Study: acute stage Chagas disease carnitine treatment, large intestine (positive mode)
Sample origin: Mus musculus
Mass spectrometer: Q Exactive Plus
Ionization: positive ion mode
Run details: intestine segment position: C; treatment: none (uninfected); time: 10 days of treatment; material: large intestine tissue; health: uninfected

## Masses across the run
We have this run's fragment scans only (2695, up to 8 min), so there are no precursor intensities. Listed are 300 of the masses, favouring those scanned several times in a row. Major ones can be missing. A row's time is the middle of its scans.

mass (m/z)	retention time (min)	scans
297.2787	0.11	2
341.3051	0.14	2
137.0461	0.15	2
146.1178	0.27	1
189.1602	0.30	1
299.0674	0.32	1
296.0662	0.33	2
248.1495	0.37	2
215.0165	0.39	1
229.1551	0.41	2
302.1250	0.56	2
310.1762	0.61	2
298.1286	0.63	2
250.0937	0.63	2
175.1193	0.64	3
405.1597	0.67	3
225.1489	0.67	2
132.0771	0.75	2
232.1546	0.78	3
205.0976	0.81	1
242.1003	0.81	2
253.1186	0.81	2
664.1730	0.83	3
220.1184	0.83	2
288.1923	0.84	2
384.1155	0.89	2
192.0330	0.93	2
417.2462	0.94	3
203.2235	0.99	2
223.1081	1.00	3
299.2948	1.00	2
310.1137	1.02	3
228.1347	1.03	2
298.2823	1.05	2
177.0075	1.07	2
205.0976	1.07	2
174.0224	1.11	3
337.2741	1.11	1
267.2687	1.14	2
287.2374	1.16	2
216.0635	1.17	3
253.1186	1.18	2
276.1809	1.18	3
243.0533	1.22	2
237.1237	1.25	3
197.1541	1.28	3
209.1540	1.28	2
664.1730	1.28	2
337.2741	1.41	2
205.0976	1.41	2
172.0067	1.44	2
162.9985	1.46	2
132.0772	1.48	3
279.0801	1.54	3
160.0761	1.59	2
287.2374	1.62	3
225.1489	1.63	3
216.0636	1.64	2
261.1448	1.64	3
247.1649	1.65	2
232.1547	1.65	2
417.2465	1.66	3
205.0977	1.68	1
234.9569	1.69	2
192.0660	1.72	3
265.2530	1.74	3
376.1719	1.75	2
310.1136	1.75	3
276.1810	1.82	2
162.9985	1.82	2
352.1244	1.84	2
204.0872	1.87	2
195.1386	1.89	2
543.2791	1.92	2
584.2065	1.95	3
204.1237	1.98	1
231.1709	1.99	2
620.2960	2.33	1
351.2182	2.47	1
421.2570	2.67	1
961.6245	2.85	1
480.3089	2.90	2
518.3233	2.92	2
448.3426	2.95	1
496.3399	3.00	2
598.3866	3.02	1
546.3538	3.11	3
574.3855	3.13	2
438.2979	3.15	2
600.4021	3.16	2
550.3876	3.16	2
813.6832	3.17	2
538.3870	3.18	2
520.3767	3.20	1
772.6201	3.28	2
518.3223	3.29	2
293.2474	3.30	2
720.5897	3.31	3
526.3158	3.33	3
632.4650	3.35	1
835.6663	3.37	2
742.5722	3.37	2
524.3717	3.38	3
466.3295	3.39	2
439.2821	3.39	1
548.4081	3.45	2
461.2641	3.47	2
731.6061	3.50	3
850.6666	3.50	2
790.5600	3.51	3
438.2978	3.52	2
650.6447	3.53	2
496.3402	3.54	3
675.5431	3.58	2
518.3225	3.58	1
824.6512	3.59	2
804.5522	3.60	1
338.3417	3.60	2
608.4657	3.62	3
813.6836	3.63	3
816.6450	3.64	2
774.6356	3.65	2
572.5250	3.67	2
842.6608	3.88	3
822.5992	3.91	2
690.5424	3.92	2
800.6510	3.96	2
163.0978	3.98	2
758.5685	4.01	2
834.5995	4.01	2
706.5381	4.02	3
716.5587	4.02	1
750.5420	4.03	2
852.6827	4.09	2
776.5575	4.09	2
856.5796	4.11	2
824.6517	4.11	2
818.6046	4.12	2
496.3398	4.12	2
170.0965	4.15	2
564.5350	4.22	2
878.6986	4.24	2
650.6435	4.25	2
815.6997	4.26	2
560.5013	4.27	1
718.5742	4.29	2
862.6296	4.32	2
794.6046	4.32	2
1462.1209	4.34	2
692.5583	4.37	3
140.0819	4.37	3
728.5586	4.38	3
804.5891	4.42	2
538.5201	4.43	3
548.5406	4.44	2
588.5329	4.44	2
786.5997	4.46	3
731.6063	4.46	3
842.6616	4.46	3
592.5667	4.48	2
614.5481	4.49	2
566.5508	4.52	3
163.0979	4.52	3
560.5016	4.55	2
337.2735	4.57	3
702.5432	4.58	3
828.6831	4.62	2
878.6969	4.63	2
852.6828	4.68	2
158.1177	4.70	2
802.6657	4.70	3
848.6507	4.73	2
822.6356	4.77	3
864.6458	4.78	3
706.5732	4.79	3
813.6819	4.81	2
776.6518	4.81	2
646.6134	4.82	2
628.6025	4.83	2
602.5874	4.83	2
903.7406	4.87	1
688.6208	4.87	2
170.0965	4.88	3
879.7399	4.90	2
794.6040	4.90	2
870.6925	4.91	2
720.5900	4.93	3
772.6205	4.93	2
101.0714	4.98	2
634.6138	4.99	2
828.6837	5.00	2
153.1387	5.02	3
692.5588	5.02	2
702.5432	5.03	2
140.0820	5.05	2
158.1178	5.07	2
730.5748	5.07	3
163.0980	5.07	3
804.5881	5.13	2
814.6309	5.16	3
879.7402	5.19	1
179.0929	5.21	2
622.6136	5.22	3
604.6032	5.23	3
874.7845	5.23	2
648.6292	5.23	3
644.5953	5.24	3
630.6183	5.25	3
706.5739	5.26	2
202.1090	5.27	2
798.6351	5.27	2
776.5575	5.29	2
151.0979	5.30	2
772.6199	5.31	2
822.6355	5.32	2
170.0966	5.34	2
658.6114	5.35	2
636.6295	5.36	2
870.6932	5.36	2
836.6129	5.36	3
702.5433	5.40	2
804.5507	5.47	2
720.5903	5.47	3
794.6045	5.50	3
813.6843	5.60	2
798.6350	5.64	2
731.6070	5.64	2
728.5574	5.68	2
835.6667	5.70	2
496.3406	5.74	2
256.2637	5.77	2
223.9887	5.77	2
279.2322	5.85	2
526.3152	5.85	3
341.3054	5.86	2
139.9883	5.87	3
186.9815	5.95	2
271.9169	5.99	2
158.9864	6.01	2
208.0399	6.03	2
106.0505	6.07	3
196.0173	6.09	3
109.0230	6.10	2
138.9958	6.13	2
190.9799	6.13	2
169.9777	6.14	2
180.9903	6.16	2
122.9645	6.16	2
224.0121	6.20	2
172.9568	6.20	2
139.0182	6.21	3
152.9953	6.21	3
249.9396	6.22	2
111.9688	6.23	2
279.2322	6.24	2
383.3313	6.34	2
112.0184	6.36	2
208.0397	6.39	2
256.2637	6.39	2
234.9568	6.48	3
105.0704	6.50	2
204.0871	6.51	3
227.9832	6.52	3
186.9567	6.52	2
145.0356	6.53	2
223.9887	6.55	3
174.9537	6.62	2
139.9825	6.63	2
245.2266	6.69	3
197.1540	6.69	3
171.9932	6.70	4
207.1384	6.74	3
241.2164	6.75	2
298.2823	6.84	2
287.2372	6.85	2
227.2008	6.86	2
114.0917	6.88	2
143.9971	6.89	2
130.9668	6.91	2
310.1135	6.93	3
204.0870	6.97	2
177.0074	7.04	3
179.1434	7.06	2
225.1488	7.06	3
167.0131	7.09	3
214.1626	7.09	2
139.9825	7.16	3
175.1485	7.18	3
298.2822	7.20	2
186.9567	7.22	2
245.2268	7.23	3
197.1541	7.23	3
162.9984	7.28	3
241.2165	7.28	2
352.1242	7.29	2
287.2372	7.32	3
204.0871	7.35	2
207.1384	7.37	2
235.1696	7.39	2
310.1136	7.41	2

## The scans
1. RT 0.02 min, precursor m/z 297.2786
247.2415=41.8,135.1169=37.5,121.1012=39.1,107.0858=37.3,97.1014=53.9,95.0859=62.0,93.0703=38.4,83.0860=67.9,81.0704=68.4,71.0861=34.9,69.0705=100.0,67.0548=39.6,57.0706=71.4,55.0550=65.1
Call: A weak lead: FA 18:1 methyl ester, C19H36O2, [M+H]+.
Assigned peaks:
- m/z 55.0550 C4H7+
- m/z 57.0706 C4H9+
- m/z 67.0548 C5H7+
- m/z 69.0705 C5H9+
- m/z 71.0861 C5H11+
- m/z 81.0704 C6H9+
- m/z 83.0860 C6H11+
- m/z 93.0703 C7H9+
- m/z 95.0859 C7H11+
- m/z 97.1014 C7H13+
- m/z 107.0858 C8H11+
- m/z 121.1012 C9H13+
- m/z 135.1169 C10H15+
- m/z 247.2415 C18H31+

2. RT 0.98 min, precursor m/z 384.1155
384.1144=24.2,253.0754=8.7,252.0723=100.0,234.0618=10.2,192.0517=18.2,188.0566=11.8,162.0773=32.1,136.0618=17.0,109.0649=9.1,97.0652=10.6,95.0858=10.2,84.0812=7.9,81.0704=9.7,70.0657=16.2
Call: C14H17N5O8, [M+H]+: S-N6-succinyladenosine or an isomer (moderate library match). O=C(O)CC(Nc1ncnc2c1ncn2C1OC(CO)C(O)C1O)C(=O)O. Belongs to Nucleosides, nucleotides, and analogues / Purine nucleosides.
Assigned peaks:
- m/z 136.0618 C5H6N5+
- m/z 384.1144 C14H18N5O8+ (precursor)

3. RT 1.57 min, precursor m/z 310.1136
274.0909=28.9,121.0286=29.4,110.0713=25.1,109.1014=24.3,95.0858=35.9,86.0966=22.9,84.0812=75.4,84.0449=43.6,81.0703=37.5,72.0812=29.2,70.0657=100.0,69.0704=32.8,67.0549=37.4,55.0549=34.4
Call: [M+H]+ of C11H19NO9; best candidate, uncertain: N-acetylneuraminate, CC(=O)NC1C(O)CC(O)(C(=O)O)OC1C(O)C(O)CO.
Assigned peaks:
- m/z 55.0549 C4H7+
- m/z 67.0549 C5H7+
- m/z 69.0704 C5H9+
- m/z 70.0657 C4H8N+
- m/z 72.0812 C4H10N+
- m/z 81.0703 C6H9+
- m/z 84.0449 C4H6NO+
- m/z 84.0812 C5H10N+
- m/z 86.0966 C5H12N+
- m/z 95.0858 C7H11+
- m/z 109.1014 C8H13+
- m/z 121.0286 C7H5O2+
Chance of each structure for C11H19NO9 [M+H]+:
- N-acetylneuraminate, CC(=O)NC1C(O)CC(O)(C(=O)O)OC1C(O)C(O)CO: 0.66
- Aceneuramic acid, CC(=O)NC(C(O)CC(=O)C(=O)O)C(O)C(O)C(O)CO: 0.09
- none of these: 0.25

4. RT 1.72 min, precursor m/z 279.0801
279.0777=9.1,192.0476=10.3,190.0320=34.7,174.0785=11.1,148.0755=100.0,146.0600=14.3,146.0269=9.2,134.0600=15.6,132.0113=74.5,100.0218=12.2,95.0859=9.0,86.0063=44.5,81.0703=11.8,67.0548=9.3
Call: [M+H]+ of C13H14N2O3S, probably O=C(O)C1CSC(Cc2c[nH]c3ccc(O)cc23)N1. Class: Carboxylic acids and derivatives.
Assigned peaks:
- m/z 67.0548 C5H7+
- m/z 81.0703 C6H9+
- m/z 86.0063 C3H4NS+
- m/z 95.0859 C7H11+
- m/z 100.0218 C4H6NS+
- m/z 132.0113 C4H6NO2S+ (*C1NC(C(=O)O)CS1)
- m/z 134.0600 C8H8NO+ (*c1c[nH]c2ccc(O)cc12)
- m/z 146.0269 C5H8NO2S+ (*CC1NC(C(=O)O)CS1)
- m/z 146.0600 C9H8NO+ (*Cc1c[nH]c2ccc(O)cc12)
- m/z 148.0755 C9H10NO+ (*Cc1c[nH]c2ccc(O)cc12)
- m/z 174.0785 C10H10N2O+•
- m/z 190.0320 C10H8NOS+
- m/z 192.0476 C10H10NOS+
- m/z 279.0777 C13H15N2O3S+ (precursor)
Chance of each structure for C13H14N2O3S [M+H]+:
- O=C(O)C1CSC(Cc2c[nH]c3ccc(O)cc23)N1: 0.71
- none of these: 0.29

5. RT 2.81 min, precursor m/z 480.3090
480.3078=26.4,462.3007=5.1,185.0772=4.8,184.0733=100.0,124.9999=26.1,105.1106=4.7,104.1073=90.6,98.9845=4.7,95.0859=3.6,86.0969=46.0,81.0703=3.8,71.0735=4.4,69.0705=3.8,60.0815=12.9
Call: LPC 15:1, C23H46NO7P, [M+H]+; lysophosphatidylcholine by its class-specific fragments.
Assigned peaks:
- m/z 60.0815 C3H10N+
- m/z 86.0969 C5H12N+
- m/z 98.9845 H4O4P+
- m/z 104.1073 C5H14NO+
- m/z 124.9999 C2H6O4P+
- m/z 184.0733 C5H15NO4P+
- m/z 462.3007 C23H45NO6P+
- m/z 480.3078 C23H47NO7P+ (precursor)

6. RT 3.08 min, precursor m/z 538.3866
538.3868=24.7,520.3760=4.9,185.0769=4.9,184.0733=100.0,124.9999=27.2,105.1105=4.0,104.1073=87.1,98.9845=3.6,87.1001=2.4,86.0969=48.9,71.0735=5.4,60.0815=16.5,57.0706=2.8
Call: Level 3: LPC 19:0 | C27H56NO7P | [M+H]+.
Assigned peaks:
- m/z 60.0815 C3H10N+
- m/z 86.0969 C5H12N+
- m/z 104.1073 C5H14NO+
- m/z 124.9999 C2H6O4P+
- m/z 184.0733 C5H15NO4P+
- m/z 520.3760 C27H55NO6P+
- m/z 538.3868 C27H57NO7P+ (precursor)

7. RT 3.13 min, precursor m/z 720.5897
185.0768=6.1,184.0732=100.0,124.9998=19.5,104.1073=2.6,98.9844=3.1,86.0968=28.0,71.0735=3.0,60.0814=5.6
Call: Level 3: PC O-32:0 | C40H82NO7P | [M+H]+.
Assigned peaks:
- m/z 60.0814 C3H10N+
- m/z 86.0968 C5H12N+
- m/z 124.9998 C2H6O4P+
- m/z 184.0732 C5H15NO4P+

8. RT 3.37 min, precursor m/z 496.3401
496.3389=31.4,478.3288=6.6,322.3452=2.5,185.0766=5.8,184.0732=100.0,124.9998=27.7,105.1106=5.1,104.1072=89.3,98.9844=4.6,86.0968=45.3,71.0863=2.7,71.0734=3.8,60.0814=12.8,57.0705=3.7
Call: Level 3: LPC 16:0 | C24H50NO7P | [M+H]+.
Assigned peaks:
- m/z 60.0814 C3H10N+
- m/z 86.0968 C5H12N+
- m/z 98.9844 H4O4P+
- m/z 104.1072 C5H14NO+
- m/z 124.9998 C2H6O4P+
- m/z 184.0732 C5H15NO4P+
- m/z 478.3288 C24H49NO6P+
- m/z 496.3389 C24H51NO7P+ (precursor)

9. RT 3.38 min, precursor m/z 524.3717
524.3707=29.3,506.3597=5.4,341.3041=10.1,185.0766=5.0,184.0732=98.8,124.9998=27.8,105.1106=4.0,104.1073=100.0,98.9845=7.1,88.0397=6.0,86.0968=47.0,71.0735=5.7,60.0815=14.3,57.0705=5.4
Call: [M+H]+ of LPC 18:0, C26H54NO7P (rule-based lipid annotation).
Assigned peaks:
- m/z 57.0705 C4H9+
- m/z 60.0815 C3H10N+
- m/z 86.0968 C5H12N+
- m/z 88.0397 C3H6NO2+
- m/z 98.9845 H4O4P+
- m/z 104.1073 C5H14NO+
- m/z 124.9998 C2H6O4P+
- m/z 184.0732 C5H15NO4P+
- m/z 506.3597 C26H53NO6P+
- m/z 524.3707 C26H55NO7P+ (precursor)

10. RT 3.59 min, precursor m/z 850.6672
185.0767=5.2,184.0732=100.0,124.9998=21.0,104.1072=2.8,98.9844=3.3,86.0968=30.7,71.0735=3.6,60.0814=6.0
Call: Level 3: PC O-42:5 | C50H92NO7P | [M+H]+.
Assigned peaks:
- m/z 60.0814 C3H10N+
- m/z 86.0968 C5H12N+
- m/z 124.9998 C2H6O4P+
- m/z 184.0732 C5H15NO4P+

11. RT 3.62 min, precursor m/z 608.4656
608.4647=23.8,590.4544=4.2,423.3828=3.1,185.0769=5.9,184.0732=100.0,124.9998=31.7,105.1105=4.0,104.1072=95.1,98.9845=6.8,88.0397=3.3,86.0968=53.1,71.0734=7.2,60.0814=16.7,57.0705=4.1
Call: lysophosphatidylcholine; LPC 24:0; C32H66NO7P; [M+H]+.
Assigned peaks:
- m/z 57.0705 C4H9+
- m/z 60.0814 C3H10N+
- m/z 86.0968 C5H12N+
- m/z 98.9845 H4O4P+
- m/z 104.1072 C5H14NO+
- m/z 124.9998 C2H6O4P+
- m/z 184.0732 C5H15NO4P+
- m/z 590.4544 C32H65NO6P+
- m/z 608.4647 C32H67NO7P+ (precursor)

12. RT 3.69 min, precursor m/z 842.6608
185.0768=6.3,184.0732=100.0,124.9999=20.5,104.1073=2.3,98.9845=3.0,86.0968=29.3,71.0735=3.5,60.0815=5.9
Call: Fragments are those of a phosphatidylcholine. Mass fits PC 40:2, C48H92NO8P, as [M+H]+.
Assigned peaks:
- m/z 60.0815 C3H10N+
- m/z 86.0968 C5H12N+
- m/z 124.9999 C2H6O4P+
- m/z 184.0732 C5H15NO4P+

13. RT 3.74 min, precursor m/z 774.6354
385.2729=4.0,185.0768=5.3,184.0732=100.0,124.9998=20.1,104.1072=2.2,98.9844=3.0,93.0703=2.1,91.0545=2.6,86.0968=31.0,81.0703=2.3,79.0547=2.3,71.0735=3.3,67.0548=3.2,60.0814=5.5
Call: ether phosphatidylcholine; PC O-36:1; C44H88NO7P; [M+H]+.
Assigned peaks:
- m/z 60.0814 C3H10N+
- m/z 86.0968 C5H12N+
- m/z 124.9998 C2H6O4P+
- m/z 184.0732 C5H15NO4P+

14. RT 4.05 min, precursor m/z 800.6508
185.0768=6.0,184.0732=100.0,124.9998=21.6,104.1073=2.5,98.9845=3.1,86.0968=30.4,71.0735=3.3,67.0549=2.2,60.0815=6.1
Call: Level 3: PC O-38:2 | C46H90NO7P | [M+H]+.
Assigned peaks:
- m/z 60.0815 C3H10N+
- m/z 86.0968 C5H12N+
- m/z 124.9998 C2H6O4P+
- m/z 184.0732 C5H15NO4P+

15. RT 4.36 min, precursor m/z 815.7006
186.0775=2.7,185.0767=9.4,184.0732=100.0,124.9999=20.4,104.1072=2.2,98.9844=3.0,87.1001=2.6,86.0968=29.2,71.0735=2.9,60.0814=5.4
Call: Fragments are those of a sphingomyelin. Mass fits SM 42:1;O2, C47H95N2O6P, as [M+H]+.
Assigned peaks:
- m/z 60.0814 C3H10N+
- m/z 86.0968 C5H12N+
- m/z 124.9999 C2H6O4P+
- m/z 184.0732 C5H15NO4P+

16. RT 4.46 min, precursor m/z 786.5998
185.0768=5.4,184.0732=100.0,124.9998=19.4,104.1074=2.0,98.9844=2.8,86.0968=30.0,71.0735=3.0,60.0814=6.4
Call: Fragments are those of a phosphatidylcholine. Mass fits PC 36:2, C44H84NO8P, as [M+H]+.
Assigned peaks:
- m/z 60.0814 C3H10N+
- m/z 86.0968 C5H12N+
- m/z 124.9998 C2H6O4P+
- m/z 184.0732 C5H15NO4P+

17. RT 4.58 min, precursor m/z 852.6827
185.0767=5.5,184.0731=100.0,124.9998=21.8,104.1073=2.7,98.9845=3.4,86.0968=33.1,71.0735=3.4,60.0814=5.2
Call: Level 3: PC O-42:4 | C50H94NO7P | [M+H]+.
Assigned peaks:
- m/z 60.0814 C3H10N+
- m/z 86.0968 C5H12N+
- m/z 124.9998 C2H6O4P+
- m/z 184.0731 C5H15NO4P+

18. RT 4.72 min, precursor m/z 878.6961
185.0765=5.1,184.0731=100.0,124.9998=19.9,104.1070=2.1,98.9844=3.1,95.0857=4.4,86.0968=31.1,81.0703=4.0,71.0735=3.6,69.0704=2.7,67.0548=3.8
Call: Level 3: PC O-44:5 | C52H96NO7P | [M+H]+.
Assigned peaks:
- m/z 86.0968 C5H12N+
- m/z 95.0857 C7H11+
- m/z 124.9998 C2H6O4P+
- m/z 184.0731 C5H15NO4P+

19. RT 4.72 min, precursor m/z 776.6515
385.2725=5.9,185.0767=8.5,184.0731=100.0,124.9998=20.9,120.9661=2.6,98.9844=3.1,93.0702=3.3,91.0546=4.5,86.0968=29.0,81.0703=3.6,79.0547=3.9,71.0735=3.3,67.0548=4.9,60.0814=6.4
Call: Lipid: PC O-36:0 (C44H90NO7P, [M+H]+).
Assigned peaks:
- m/z 60.0814 C3H10N+
- m/z 67.0548 C5H7+
- m/z 86.0968 C5H12N+
- m/z 91.0546 C7H7+
- m/z 124.9998 C2H6O4P+
- m/z 184.0731 C5H15NO4P+
- m/z 385.2725 C18H42O6P+

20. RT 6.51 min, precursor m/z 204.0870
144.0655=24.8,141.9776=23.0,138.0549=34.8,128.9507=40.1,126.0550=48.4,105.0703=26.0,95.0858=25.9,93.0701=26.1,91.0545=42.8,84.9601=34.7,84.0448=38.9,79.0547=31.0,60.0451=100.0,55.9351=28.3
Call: Likely N-acetylglucosamine, CC(=O)NC1C(O)OC(CO)C(O)C1O or a close isomer (C8H15NO6, [M+H-H2O]+). This scan alone may not settle the call.
Assigned peaks:
- m/z 60.0451 C2H6NO+
- m/z 79.0547 C6H7+
- m/z 84.0448 C4H6NO+
- m/z 91.0545 C7H7+
- m/z 93.0701 C7H9+
- m/z 95.0858 C7H11+
- m/z 126.0550 C6H8NO2+
- m/z 138.0549 C7H8NO2+
- m/z 144.0655 C6H10NO3+
Chance of each structure:
- N-acetylglucosamine, CC(=O)NC1C(O)OC(CO)C(O)C1O as [M+H-H2O]+: 0.43
- N-Acetyl-glucopyranosylamine, CC(=O)NC1OC(CO)C(O)C(O)C1O as [M+H-H2O]+: 0.04
- 2-Acetamidoglucal, CC(=O)NC1=COC(CO)C(O)C1O as [M+H]+: 0.03
- CC1=NC2C(O1)OC(CO)C(O)C2O as [M+H]+: 0.03
- none of these: 0.47

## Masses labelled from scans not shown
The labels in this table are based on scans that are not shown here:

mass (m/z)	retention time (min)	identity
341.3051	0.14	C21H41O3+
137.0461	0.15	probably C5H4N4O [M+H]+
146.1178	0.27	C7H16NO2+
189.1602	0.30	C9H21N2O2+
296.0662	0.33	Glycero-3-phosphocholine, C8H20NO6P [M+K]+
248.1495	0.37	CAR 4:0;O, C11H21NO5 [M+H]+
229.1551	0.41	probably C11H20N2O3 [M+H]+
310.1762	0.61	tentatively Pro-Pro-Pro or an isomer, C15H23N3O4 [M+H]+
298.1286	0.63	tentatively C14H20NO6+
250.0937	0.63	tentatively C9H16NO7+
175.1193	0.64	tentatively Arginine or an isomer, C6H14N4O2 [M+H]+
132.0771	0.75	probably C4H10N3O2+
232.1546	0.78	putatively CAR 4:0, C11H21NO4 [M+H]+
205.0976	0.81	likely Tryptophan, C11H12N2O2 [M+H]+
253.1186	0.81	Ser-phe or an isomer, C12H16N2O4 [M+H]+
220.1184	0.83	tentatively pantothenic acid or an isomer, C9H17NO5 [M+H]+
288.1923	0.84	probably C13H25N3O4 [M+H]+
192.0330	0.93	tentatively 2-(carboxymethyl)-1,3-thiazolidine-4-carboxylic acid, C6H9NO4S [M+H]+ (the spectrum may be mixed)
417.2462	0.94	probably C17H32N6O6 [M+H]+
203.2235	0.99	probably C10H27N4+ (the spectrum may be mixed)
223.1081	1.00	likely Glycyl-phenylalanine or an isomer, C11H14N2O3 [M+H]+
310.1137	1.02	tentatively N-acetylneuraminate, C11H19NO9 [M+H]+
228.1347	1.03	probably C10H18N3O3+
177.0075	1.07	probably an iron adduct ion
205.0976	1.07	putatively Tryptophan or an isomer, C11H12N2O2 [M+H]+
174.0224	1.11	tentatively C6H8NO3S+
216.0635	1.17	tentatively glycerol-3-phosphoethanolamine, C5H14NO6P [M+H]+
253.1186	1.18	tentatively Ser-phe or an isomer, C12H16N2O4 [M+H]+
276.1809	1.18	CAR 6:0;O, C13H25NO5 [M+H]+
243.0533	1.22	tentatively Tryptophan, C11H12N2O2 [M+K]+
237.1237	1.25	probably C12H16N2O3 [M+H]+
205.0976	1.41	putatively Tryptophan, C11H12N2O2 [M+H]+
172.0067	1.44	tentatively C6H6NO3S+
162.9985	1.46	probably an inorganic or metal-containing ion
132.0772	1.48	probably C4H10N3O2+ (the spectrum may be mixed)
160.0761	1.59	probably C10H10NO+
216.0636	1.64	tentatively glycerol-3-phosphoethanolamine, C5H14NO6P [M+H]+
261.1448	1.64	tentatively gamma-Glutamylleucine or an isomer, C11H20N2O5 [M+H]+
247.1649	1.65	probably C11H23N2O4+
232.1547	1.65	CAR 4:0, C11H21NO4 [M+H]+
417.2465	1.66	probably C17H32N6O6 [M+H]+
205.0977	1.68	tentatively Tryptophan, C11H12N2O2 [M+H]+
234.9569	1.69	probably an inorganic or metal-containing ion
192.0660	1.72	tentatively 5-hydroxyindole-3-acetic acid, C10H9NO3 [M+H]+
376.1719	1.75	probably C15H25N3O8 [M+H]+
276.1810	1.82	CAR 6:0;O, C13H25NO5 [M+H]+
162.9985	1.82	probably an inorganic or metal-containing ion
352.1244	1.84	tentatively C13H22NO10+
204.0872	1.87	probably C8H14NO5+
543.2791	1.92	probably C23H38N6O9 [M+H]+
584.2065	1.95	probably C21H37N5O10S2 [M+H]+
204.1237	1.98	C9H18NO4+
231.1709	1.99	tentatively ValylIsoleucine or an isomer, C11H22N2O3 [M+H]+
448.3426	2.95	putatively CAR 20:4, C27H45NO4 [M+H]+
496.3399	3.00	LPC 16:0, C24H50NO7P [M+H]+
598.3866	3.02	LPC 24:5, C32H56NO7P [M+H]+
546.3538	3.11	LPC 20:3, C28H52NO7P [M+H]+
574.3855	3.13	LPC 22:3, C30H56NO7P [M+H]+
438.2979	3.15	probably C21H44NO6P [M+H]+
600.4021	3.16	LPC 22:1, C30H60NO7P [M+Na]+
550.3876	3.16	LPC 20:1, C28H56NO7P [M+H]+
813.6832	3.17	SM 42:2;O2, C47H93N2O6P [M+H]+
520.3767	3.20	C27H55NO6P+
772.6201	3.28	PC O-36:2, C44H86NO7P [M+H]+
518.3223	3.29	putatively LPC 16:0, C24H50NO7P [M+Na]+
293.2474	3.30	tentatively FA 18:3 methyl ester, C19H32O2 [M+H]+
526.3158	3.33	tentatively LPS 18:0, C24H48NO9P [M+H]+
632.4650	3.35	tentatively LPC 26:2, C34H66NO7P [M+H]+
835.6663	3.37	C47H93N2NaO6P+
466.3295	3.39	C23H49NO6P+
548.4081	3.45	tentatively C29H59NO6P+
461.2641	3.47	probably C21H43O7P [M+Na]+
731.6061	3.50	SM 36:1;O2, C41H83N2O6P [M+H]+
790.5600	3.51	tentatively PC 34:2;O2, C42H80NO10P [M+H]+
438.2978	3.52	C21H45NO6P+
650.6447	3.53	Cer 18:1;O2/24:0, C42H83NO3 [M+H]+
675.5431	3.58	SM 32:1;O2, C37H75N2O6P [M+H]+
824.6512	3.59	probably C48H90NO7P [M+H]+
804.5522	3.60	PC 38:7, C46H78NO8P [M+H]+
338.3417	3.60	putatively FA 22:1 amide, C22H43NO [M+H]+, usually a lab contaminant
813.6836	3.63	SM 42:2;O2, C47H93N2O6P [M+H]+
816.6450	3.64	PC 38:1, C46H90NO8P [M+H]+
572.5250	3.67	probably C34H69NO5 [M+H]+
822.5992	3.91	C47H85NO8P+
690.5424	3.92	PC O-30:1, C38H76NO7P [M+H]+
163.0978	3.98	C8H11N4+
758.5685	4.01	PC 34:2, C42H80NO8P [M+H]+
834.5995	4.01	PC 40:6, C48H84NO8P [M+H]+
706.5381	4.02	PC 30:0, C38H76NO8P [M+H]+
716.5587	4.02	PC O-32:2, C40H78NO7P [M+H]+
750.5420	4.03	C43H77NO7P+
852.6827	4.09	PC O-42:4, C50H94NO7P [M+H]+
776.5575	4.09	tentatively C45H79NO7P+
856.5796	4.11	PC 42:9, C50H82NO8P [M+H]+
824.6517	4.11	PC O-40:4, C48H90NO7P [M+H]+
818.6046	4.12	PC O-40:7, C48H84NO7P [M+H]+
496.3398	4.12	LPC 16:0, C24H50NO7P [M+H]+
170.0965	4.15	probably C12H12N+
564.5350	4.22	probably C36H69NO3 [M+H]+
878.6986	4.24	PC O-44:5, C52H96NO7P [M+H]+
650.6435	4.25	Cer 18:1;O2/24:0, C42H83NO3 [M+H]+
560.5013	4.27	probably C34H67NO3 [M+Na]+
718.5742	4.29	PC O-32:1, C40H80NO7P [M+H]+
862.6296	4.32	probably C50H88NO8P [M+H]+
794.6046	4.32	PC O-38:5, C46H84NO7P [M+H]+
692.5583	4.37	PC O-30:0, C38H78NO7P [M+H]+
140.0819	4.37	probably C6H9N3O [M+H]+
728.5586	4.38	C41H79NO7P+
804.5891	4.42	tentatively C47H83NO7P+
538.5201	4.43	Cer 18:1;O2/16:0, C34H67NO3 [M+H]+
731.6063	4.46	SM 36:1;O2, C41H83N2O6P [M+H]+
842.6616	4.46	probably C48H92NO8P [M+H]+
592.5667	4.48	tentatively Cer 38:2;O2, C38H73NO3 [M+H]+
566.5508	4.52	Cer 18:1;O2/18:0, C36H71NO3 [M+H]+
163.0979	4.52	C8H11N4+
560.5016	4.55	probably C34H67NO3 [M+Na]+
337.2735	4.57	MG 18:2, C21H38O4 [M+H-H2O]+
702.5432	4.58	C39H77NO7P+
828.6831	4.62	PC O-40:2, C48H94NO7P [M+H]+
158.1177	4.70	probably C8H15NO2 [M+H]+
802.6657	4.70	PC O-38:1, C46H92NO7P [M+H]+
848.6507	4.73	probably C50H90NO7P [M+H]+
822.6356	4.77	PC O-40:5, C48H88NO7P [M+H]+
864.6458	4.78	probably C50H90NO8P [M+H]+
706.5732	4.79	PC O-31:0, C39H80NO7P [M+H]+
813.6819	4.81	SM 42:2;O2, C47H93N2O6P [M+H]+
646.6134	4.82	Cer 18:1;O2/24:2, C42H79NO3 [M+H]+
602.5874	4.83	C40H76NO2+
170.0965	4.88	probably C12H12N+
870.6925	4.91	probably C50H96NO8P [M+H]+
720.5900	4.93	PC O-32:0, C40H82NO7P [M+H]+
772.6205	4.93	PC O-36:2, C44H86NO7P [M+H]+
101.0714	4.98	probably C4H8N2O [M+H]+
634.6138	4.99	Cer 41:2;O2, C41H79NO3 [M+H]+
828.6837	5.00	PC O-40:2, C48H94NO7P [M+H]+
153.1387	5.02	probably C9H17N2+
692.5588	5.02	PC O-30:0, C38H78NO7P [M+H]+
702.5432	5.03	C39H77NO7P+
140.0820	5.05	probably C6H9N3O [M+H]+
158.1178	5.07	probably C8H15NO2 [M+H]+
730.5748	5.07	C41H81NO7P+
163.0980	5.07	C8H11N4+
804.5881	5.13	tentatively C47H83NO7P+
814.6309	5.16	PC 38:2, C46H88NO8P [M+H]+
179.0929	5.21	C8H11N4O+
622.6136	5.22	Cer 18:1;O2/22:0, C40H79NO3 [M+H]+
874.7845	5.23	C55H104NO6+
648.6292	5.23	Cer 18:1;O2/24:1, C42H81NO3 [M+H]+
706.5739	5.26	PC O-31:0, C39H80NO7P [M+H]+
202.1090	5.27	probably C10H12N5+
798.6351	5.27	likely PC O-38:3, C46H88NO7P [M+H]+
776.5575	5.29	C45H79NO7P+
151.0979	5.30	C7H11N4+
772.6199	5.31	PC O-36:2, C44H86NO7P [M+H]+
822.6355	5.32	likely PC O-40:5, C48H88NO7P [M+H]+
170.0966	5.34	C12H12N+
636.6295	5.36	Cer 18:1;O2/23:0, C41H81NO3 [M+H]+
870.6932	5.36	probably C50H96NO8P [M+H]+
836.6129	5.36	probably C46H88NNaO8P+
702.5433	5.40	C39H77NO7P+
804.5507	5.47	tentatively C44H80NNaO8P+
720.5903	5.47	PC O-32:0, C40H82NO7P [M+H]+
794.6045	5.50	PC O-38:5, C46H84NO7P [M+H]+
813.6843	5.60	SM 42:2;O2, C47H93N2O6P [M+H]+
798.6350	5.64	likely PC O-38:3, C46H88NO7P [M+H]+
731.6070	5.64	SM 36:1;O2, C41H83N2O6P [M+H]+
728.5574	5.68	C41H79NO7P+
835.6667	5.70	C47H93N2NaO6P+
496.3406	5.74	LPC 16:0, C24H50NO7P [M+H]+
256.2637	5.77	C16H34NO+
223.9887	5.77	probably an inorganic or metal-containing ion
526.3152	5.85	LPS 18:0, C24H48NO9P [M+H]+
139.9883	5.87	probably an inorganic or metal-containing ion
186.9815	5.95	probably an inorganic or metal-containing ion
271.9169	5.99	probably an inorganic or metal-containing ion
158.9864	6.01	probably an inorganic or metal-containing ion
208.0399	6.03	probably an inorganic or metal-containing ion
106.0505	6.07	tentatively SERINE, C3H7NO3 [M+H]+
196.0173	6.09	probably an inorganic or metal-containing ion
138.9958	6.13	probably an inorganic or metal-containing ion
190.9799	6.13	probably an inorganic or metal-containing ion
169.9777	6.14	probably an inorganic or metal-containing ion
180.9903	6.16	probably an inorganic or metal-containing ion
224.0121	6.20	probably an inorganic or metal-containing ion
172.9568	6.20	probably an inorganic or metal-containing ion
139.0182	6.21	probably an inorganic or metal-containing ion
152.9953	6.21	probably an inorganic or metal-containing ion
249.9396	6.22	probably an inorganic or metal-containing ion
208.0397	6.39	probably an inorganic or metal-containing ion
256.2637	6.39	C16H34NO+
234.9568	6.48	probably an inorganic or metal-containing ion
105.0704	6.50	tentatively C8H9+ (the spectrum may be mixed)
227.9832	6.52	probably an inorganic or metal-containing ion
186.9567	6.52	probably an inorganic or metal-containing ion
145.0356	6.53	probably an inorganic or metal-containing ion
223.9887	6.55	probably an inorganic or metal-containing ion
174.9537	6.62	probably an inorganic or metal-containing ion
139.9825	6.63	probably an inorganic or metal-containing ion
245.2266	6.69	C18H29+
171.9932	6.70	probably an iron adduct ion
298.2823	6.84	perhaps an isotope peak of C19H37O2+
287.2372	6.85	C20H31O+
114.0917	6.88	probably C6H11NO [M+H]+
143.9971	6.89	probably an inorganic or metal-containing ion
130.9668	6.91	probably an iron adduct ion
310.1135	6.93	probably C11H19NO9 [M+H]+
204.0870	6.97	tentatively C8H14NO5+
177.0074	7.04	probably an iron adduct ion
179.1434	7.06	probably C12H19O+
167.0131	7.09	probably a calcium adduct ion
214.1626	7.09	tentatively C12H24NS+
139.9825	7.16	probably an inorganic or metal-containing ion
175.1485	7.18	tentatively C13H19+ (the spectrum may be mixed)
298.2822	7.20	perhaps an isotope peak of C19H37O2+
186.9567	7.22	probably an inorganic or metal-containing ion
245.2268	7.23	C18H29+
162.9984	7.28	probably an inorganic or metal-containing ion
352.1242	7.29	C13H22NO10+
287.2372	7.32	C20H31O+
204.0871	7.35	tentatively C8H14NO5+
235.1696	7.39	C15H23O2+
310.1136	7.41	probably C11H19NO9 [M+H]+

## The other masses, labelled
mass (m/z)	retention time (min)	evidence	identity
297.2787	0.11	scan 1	tentatively FA 18:1 methyl ester, C19H36O2 [M+H]+
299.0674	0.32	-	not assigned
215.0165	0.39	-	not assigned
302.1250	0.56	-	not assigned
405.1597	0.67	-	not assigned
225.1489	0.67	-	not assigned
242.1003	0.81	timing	probably [M+Na]+ of the molecule that gives 220.1184 (tentatively pantothenic acid or an isomer)
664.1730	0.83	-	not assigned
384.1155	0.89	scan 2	tentatively S-N6-succinyladenosine or an isomer, C14H17N5O8 [M+H]+
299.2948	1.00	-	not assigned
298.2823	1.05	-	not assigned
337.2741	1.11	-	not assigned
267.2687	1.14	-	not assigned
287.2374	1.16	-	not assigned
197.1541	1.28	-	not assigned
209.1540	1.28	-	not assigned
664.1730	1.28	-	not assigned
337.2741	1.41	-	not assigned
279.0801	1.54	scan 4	likely O=C(O)C1CSC(Cc2c[nH]c3ccc(O)cc23)N1, C13H14N2O3S [M+H]+
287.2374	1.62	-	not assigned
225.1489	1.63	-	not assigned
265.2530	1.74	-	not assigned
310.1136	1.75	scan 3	tentatively N-acetylneuraminate, C11H19NO9 [M+H]+
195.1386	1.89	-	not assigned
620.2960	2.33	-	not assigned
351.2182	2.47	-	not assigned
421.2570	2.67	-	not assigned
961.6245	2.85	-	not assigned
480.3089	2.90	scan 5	LPC 15:1, C23H46NO7P [M+H]+
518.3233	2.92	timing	probably [M+Na]+ of the molecule that gives 496.3399 (LPC 16:0)
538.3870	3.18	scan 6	LPC 19:0, C27H56NO7P [M+H]+
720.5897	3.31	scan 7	PC O-32:0, C40H82NO7P [M+H]+
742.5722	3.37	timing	probably [M+Na]+ of the molecule that gives 720.5897 (PC O-32:0)
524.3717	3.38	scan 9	LPC 18:0, C26H54NO7P [M+H]+
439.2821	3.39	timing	probably [M+H]+ of the molecule that gives 461.2641 (C21H43O7P)
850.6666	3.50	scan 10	PC O-42:5, C50H92NO7P [M+H]+
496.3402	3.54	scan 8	LPC 16:0, C24H50NO7P [M+H]+
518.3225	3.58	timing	probably [M+Na]+ of the molecule that gives 496.3402 (LPC 16:0)
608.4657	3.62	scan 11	LPC 24:0, C32H66NO7P [M+H]+
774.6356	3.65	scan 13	PC O-36:1, C44H88NO7P [M+H]+
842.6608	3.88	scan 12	PC 40:2, C48H92NO8P [M+H]+
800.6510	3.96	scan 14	PC O-38:2, C46H90NO7P [M+H]+
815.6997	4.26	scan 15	SM 42:1;O2, C47H95N2O6P [M+H]+
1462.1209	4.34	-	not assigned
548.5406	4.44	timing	probably [M+H-H2O]+ of the molecule that gives 566.5508 (Cer 18:1;O2/18:0)
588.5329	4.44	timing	probably [M+Na]+ of the molecule that gives 566.5508 (Cer 18:1;O2/18:0)
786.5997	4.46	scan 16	PC 36:2, C44H84NO8P [M+H]+
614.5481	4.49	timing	probably [M+Na]+ of the molecule that gives 592.5667 (tentatively Cer 38:2;O2)
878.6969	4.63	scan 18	PC O-44:5, C52H96NO7P [M+H]+
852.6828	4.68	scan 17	PC O-42:4, C50H94NO7P [M+H]+
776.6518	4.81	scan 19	PC O-36:0, C44H90NO7P [M+H]+
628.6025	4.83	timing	probably [M+H-H2O]+ of the molecule that gives 646.6134 (Cer 18:1;O2/24:2)
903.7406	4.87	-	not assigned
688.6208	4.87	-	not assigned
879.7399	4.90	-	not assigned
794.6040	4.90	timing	probably [M+Na]+ of the molecule that gives 772.6205 (PC O-36:2)
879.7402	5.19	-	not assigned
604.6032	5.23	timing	probably [M+H-H2O]+ of the molecule that gives 622.6136 (Cer 18:1;O2/22:0)
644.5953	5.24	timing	probably [M+Na]+ of the molecule that gives 622.6136 (Cer 18:1;O2/22:0)
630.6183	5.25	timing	probably [M+H-H2O]+ of the molecule that gives 648.6292 (Cer 18:1;O2/24:1)
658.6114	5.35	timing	probably [M+Na]+ of the molecule that gives 636.6295 (Cer 18:1;O2/23:0)
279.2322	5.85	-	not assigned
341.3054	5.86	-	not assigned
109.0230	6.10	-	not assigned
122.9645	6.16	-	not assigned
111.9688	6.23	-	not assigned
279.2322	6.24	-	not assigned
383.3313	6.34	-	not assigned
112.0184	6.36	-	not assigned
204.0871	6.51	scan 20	likely N-acetylglucosamine or an isomer, C8H15NO6 [M+H-H2O]+
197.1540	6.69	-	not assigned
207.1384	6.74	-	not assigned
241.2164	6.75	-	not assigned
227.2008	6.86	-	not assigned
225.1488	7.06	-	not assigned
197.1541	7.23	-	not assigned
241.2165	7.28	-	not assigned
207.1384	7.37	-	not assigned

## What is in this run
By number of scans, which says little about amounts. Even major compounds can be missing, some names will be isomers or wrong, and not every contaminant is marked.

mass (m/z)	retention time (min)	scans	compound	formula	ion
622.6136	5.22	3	Cer 18:1;O2/22:0	C40H79NO3	[M+H]+
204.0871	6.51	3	likely N-acetylglucosamine or an isomer	C8H15NO6	[M+H-H2O]+
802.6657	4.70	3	PC O-38:1	C46H92NO7P	[M+H]+
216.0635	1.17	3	tentatively glycerol-3-phosphoethanolamine	C5H14NO6P	[M+H]+
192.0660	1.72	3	tentatively 5-hydroxyindole-3-acetic acid	C10H9NO3	[M+H]+
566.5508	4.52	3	Cer 18:1;O2/18:0	C36H71NO3	[M+H]+
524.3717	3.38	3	LPC 18:0	C26H54NO7P	[M+H]+
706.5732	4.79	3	PC O-31:0	C39H80NO7P	[M+H]+
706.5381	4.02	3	PC 30:0	C38H76NO8P	[M+H]+
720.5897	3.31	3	PC O-32:0	C40H82NO7P	[M+H]+
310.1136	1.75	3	tentatively N-acetylneuraminate	C11H19NO9	[M+H]+
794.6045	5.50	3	PC O-38:5	C46H84NO7P	[M+H]+
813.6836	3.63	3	SM 42:2;O2	C47H93N2O6P	[M+H]+
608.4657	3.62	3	LPC 24:0	C32H66NO7P	[M+H]+
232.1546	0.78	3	putatively CAR 4:0	C11H21NO4	[M+H]+
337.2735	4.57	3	MG 18:2	C21H38O4	[M+H-H2O]+
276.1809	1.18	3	CAR 6:0;O	C13H25NO5	[M+H]+
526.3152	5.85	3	LPS 18:0	C24H48NO9P	[M+H]+
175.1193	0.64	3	tentatively Arginine or an isomer	C6H14N4O2	[M+H]+
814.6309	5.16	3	PC 38:2	C46H88NO8P	[M+H]+
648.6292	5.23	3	Cer 18:1;O2/24:1	C42H81NO3	[M+H]+
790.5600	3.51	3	tentatively PC 34:2;O2	C42H80NO10P	[M+H]+
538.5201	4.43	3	Cer 18:1;O2/16:0	C34H67NO3	[M+H]+
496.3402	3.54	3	LPC 16:0	C24H50NO7P	[M+H]+
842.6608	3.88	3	PC 40:2	C48H92NO8P	[M+H]+
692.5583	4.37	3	PC O-30:0	C38H78NO7P	[M+H]+
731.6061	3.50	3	SM 36:1;O2	C41H83N2O6P	[M+H]+
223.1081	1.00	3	likely Glycyl-phenylalanine or an isomer	C11H14N2O3	[M+H]+
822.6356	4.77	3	PC O-40:5	C48H88NO7P	[M+H]+
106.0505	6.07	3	tentatively SERINE	C3H7NO3	[M+H]+
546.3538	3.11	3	LPC 20:3	C28H52NO7P	[M+H]+
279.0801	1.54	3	likely O=C(O)C1CSC(Cc2c[nH]c3ccc(O)cc23)N1	C13H14N2O3S	[M+H]+
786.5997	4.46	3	PC 36:2	C44H84NO8P	[M+H]+
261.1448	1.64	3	tentatively gamma-Glutamylleucine or an isomer	C11H20N2O5	[M+H]+
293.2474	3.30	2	tentatively FA 18:3 methyl ester	C19H32O2	[M+H]+
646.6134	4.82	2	Cer 18:1;O2/24:2	C42H79NO3	[M+H]+
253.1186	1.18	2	tentatively Ser-phe or an isomer	C12H16N2O4	[M+H]+
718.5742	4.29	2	PC O-32:1	C40H80NO7P	[M+H]+
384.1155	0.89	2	tentatively S-N6-succinyladenosine or an isomer	C14H17N5O8	[M+H]+
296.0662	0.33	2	Glycero-3-phosphocholine	C8H20NO6P	[M+K]+
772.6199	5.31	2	PC O-36:2	C44H86NO7P	[M+H]+
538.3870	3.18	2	LPC 19:0	C27H56NO7P	[M+H]+
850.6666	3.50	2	PC O-42:5	C50H92NO7P	[M+H]+
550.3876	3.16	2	LPC 20:1	C28H56NO7P	[M+H]+
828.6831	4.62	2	PC O-40:2	C48H94NO7P	[M+H]+
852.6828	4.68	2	PC O-42:4	C50H94NO7P	[M+H]+
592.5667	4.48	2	tentatively Cer 38:2;O2	C38H73NO3	[M+H]+
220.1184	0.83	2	tentatively pantothenic acid or an isomer	C9H17NO5	[M+H]+
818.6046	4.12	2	PC O-40:7	C48H84NO7P	[M+H]+
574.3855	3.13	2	LPC 22:3	C30H56NO7P	[M+H]+
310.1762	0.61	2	tentatively Pro-Pro-Pro or an isomer	C15H23N3O4	[M+H]+
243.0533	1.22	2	tentatively Tryptophan	C11H12N2O2	[M+K]+
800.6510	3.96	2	PC O-38:2	C46H90NO7P	[M+H]+
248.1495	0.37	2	CAR 4:0;O	C11H21NO5	[M+H]+
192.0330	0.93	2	tentatively 2-(carboxymethyl)-1,3-thiazolidine-4-carboxylic acid (the spectrum may be mixed)	C6H9NO4S	[M+H]+
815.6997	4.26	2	SM 42:1;O2	C47H95N2O6P	[M+H]+
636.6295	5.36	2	Cer 18:1;O2/23:0	C41H81NO3	[M+H]+
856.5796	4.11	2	PC 42:9	C50H82NO8P	[M+H]+
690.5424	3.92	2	PC O-30:1	C38H76NO7P	[M+H]+
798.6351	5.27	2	likely PC O-38:3	C46H88NO7P	[M+H]+
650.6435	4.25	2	Cer 18:1;O2/24:0	C42H83NO3	[M+H]+
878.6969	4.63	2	PC O-44:5	C52H96NO7P	[M+H]+
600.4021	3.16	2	LPC 22:1	C30H60NO7P	[M+Na]+
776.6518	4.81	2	PC O-36:0	C44H90NO7P	[M+H]+
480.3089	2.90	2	LPC 15:1	C23H46NO7P	[M+H]+
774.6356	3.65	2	PC O-36:1	C44H88NO7P	[M+H]+
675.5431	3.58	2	SM 32:1;O2	C37H75N2O6P	[M+H]+
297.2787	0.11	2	tentatively FA 18:1 methyl ester	C19H36O2	[M+H]+
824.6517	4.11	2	PC O-40:4	C48H90NO7P	[M+H]+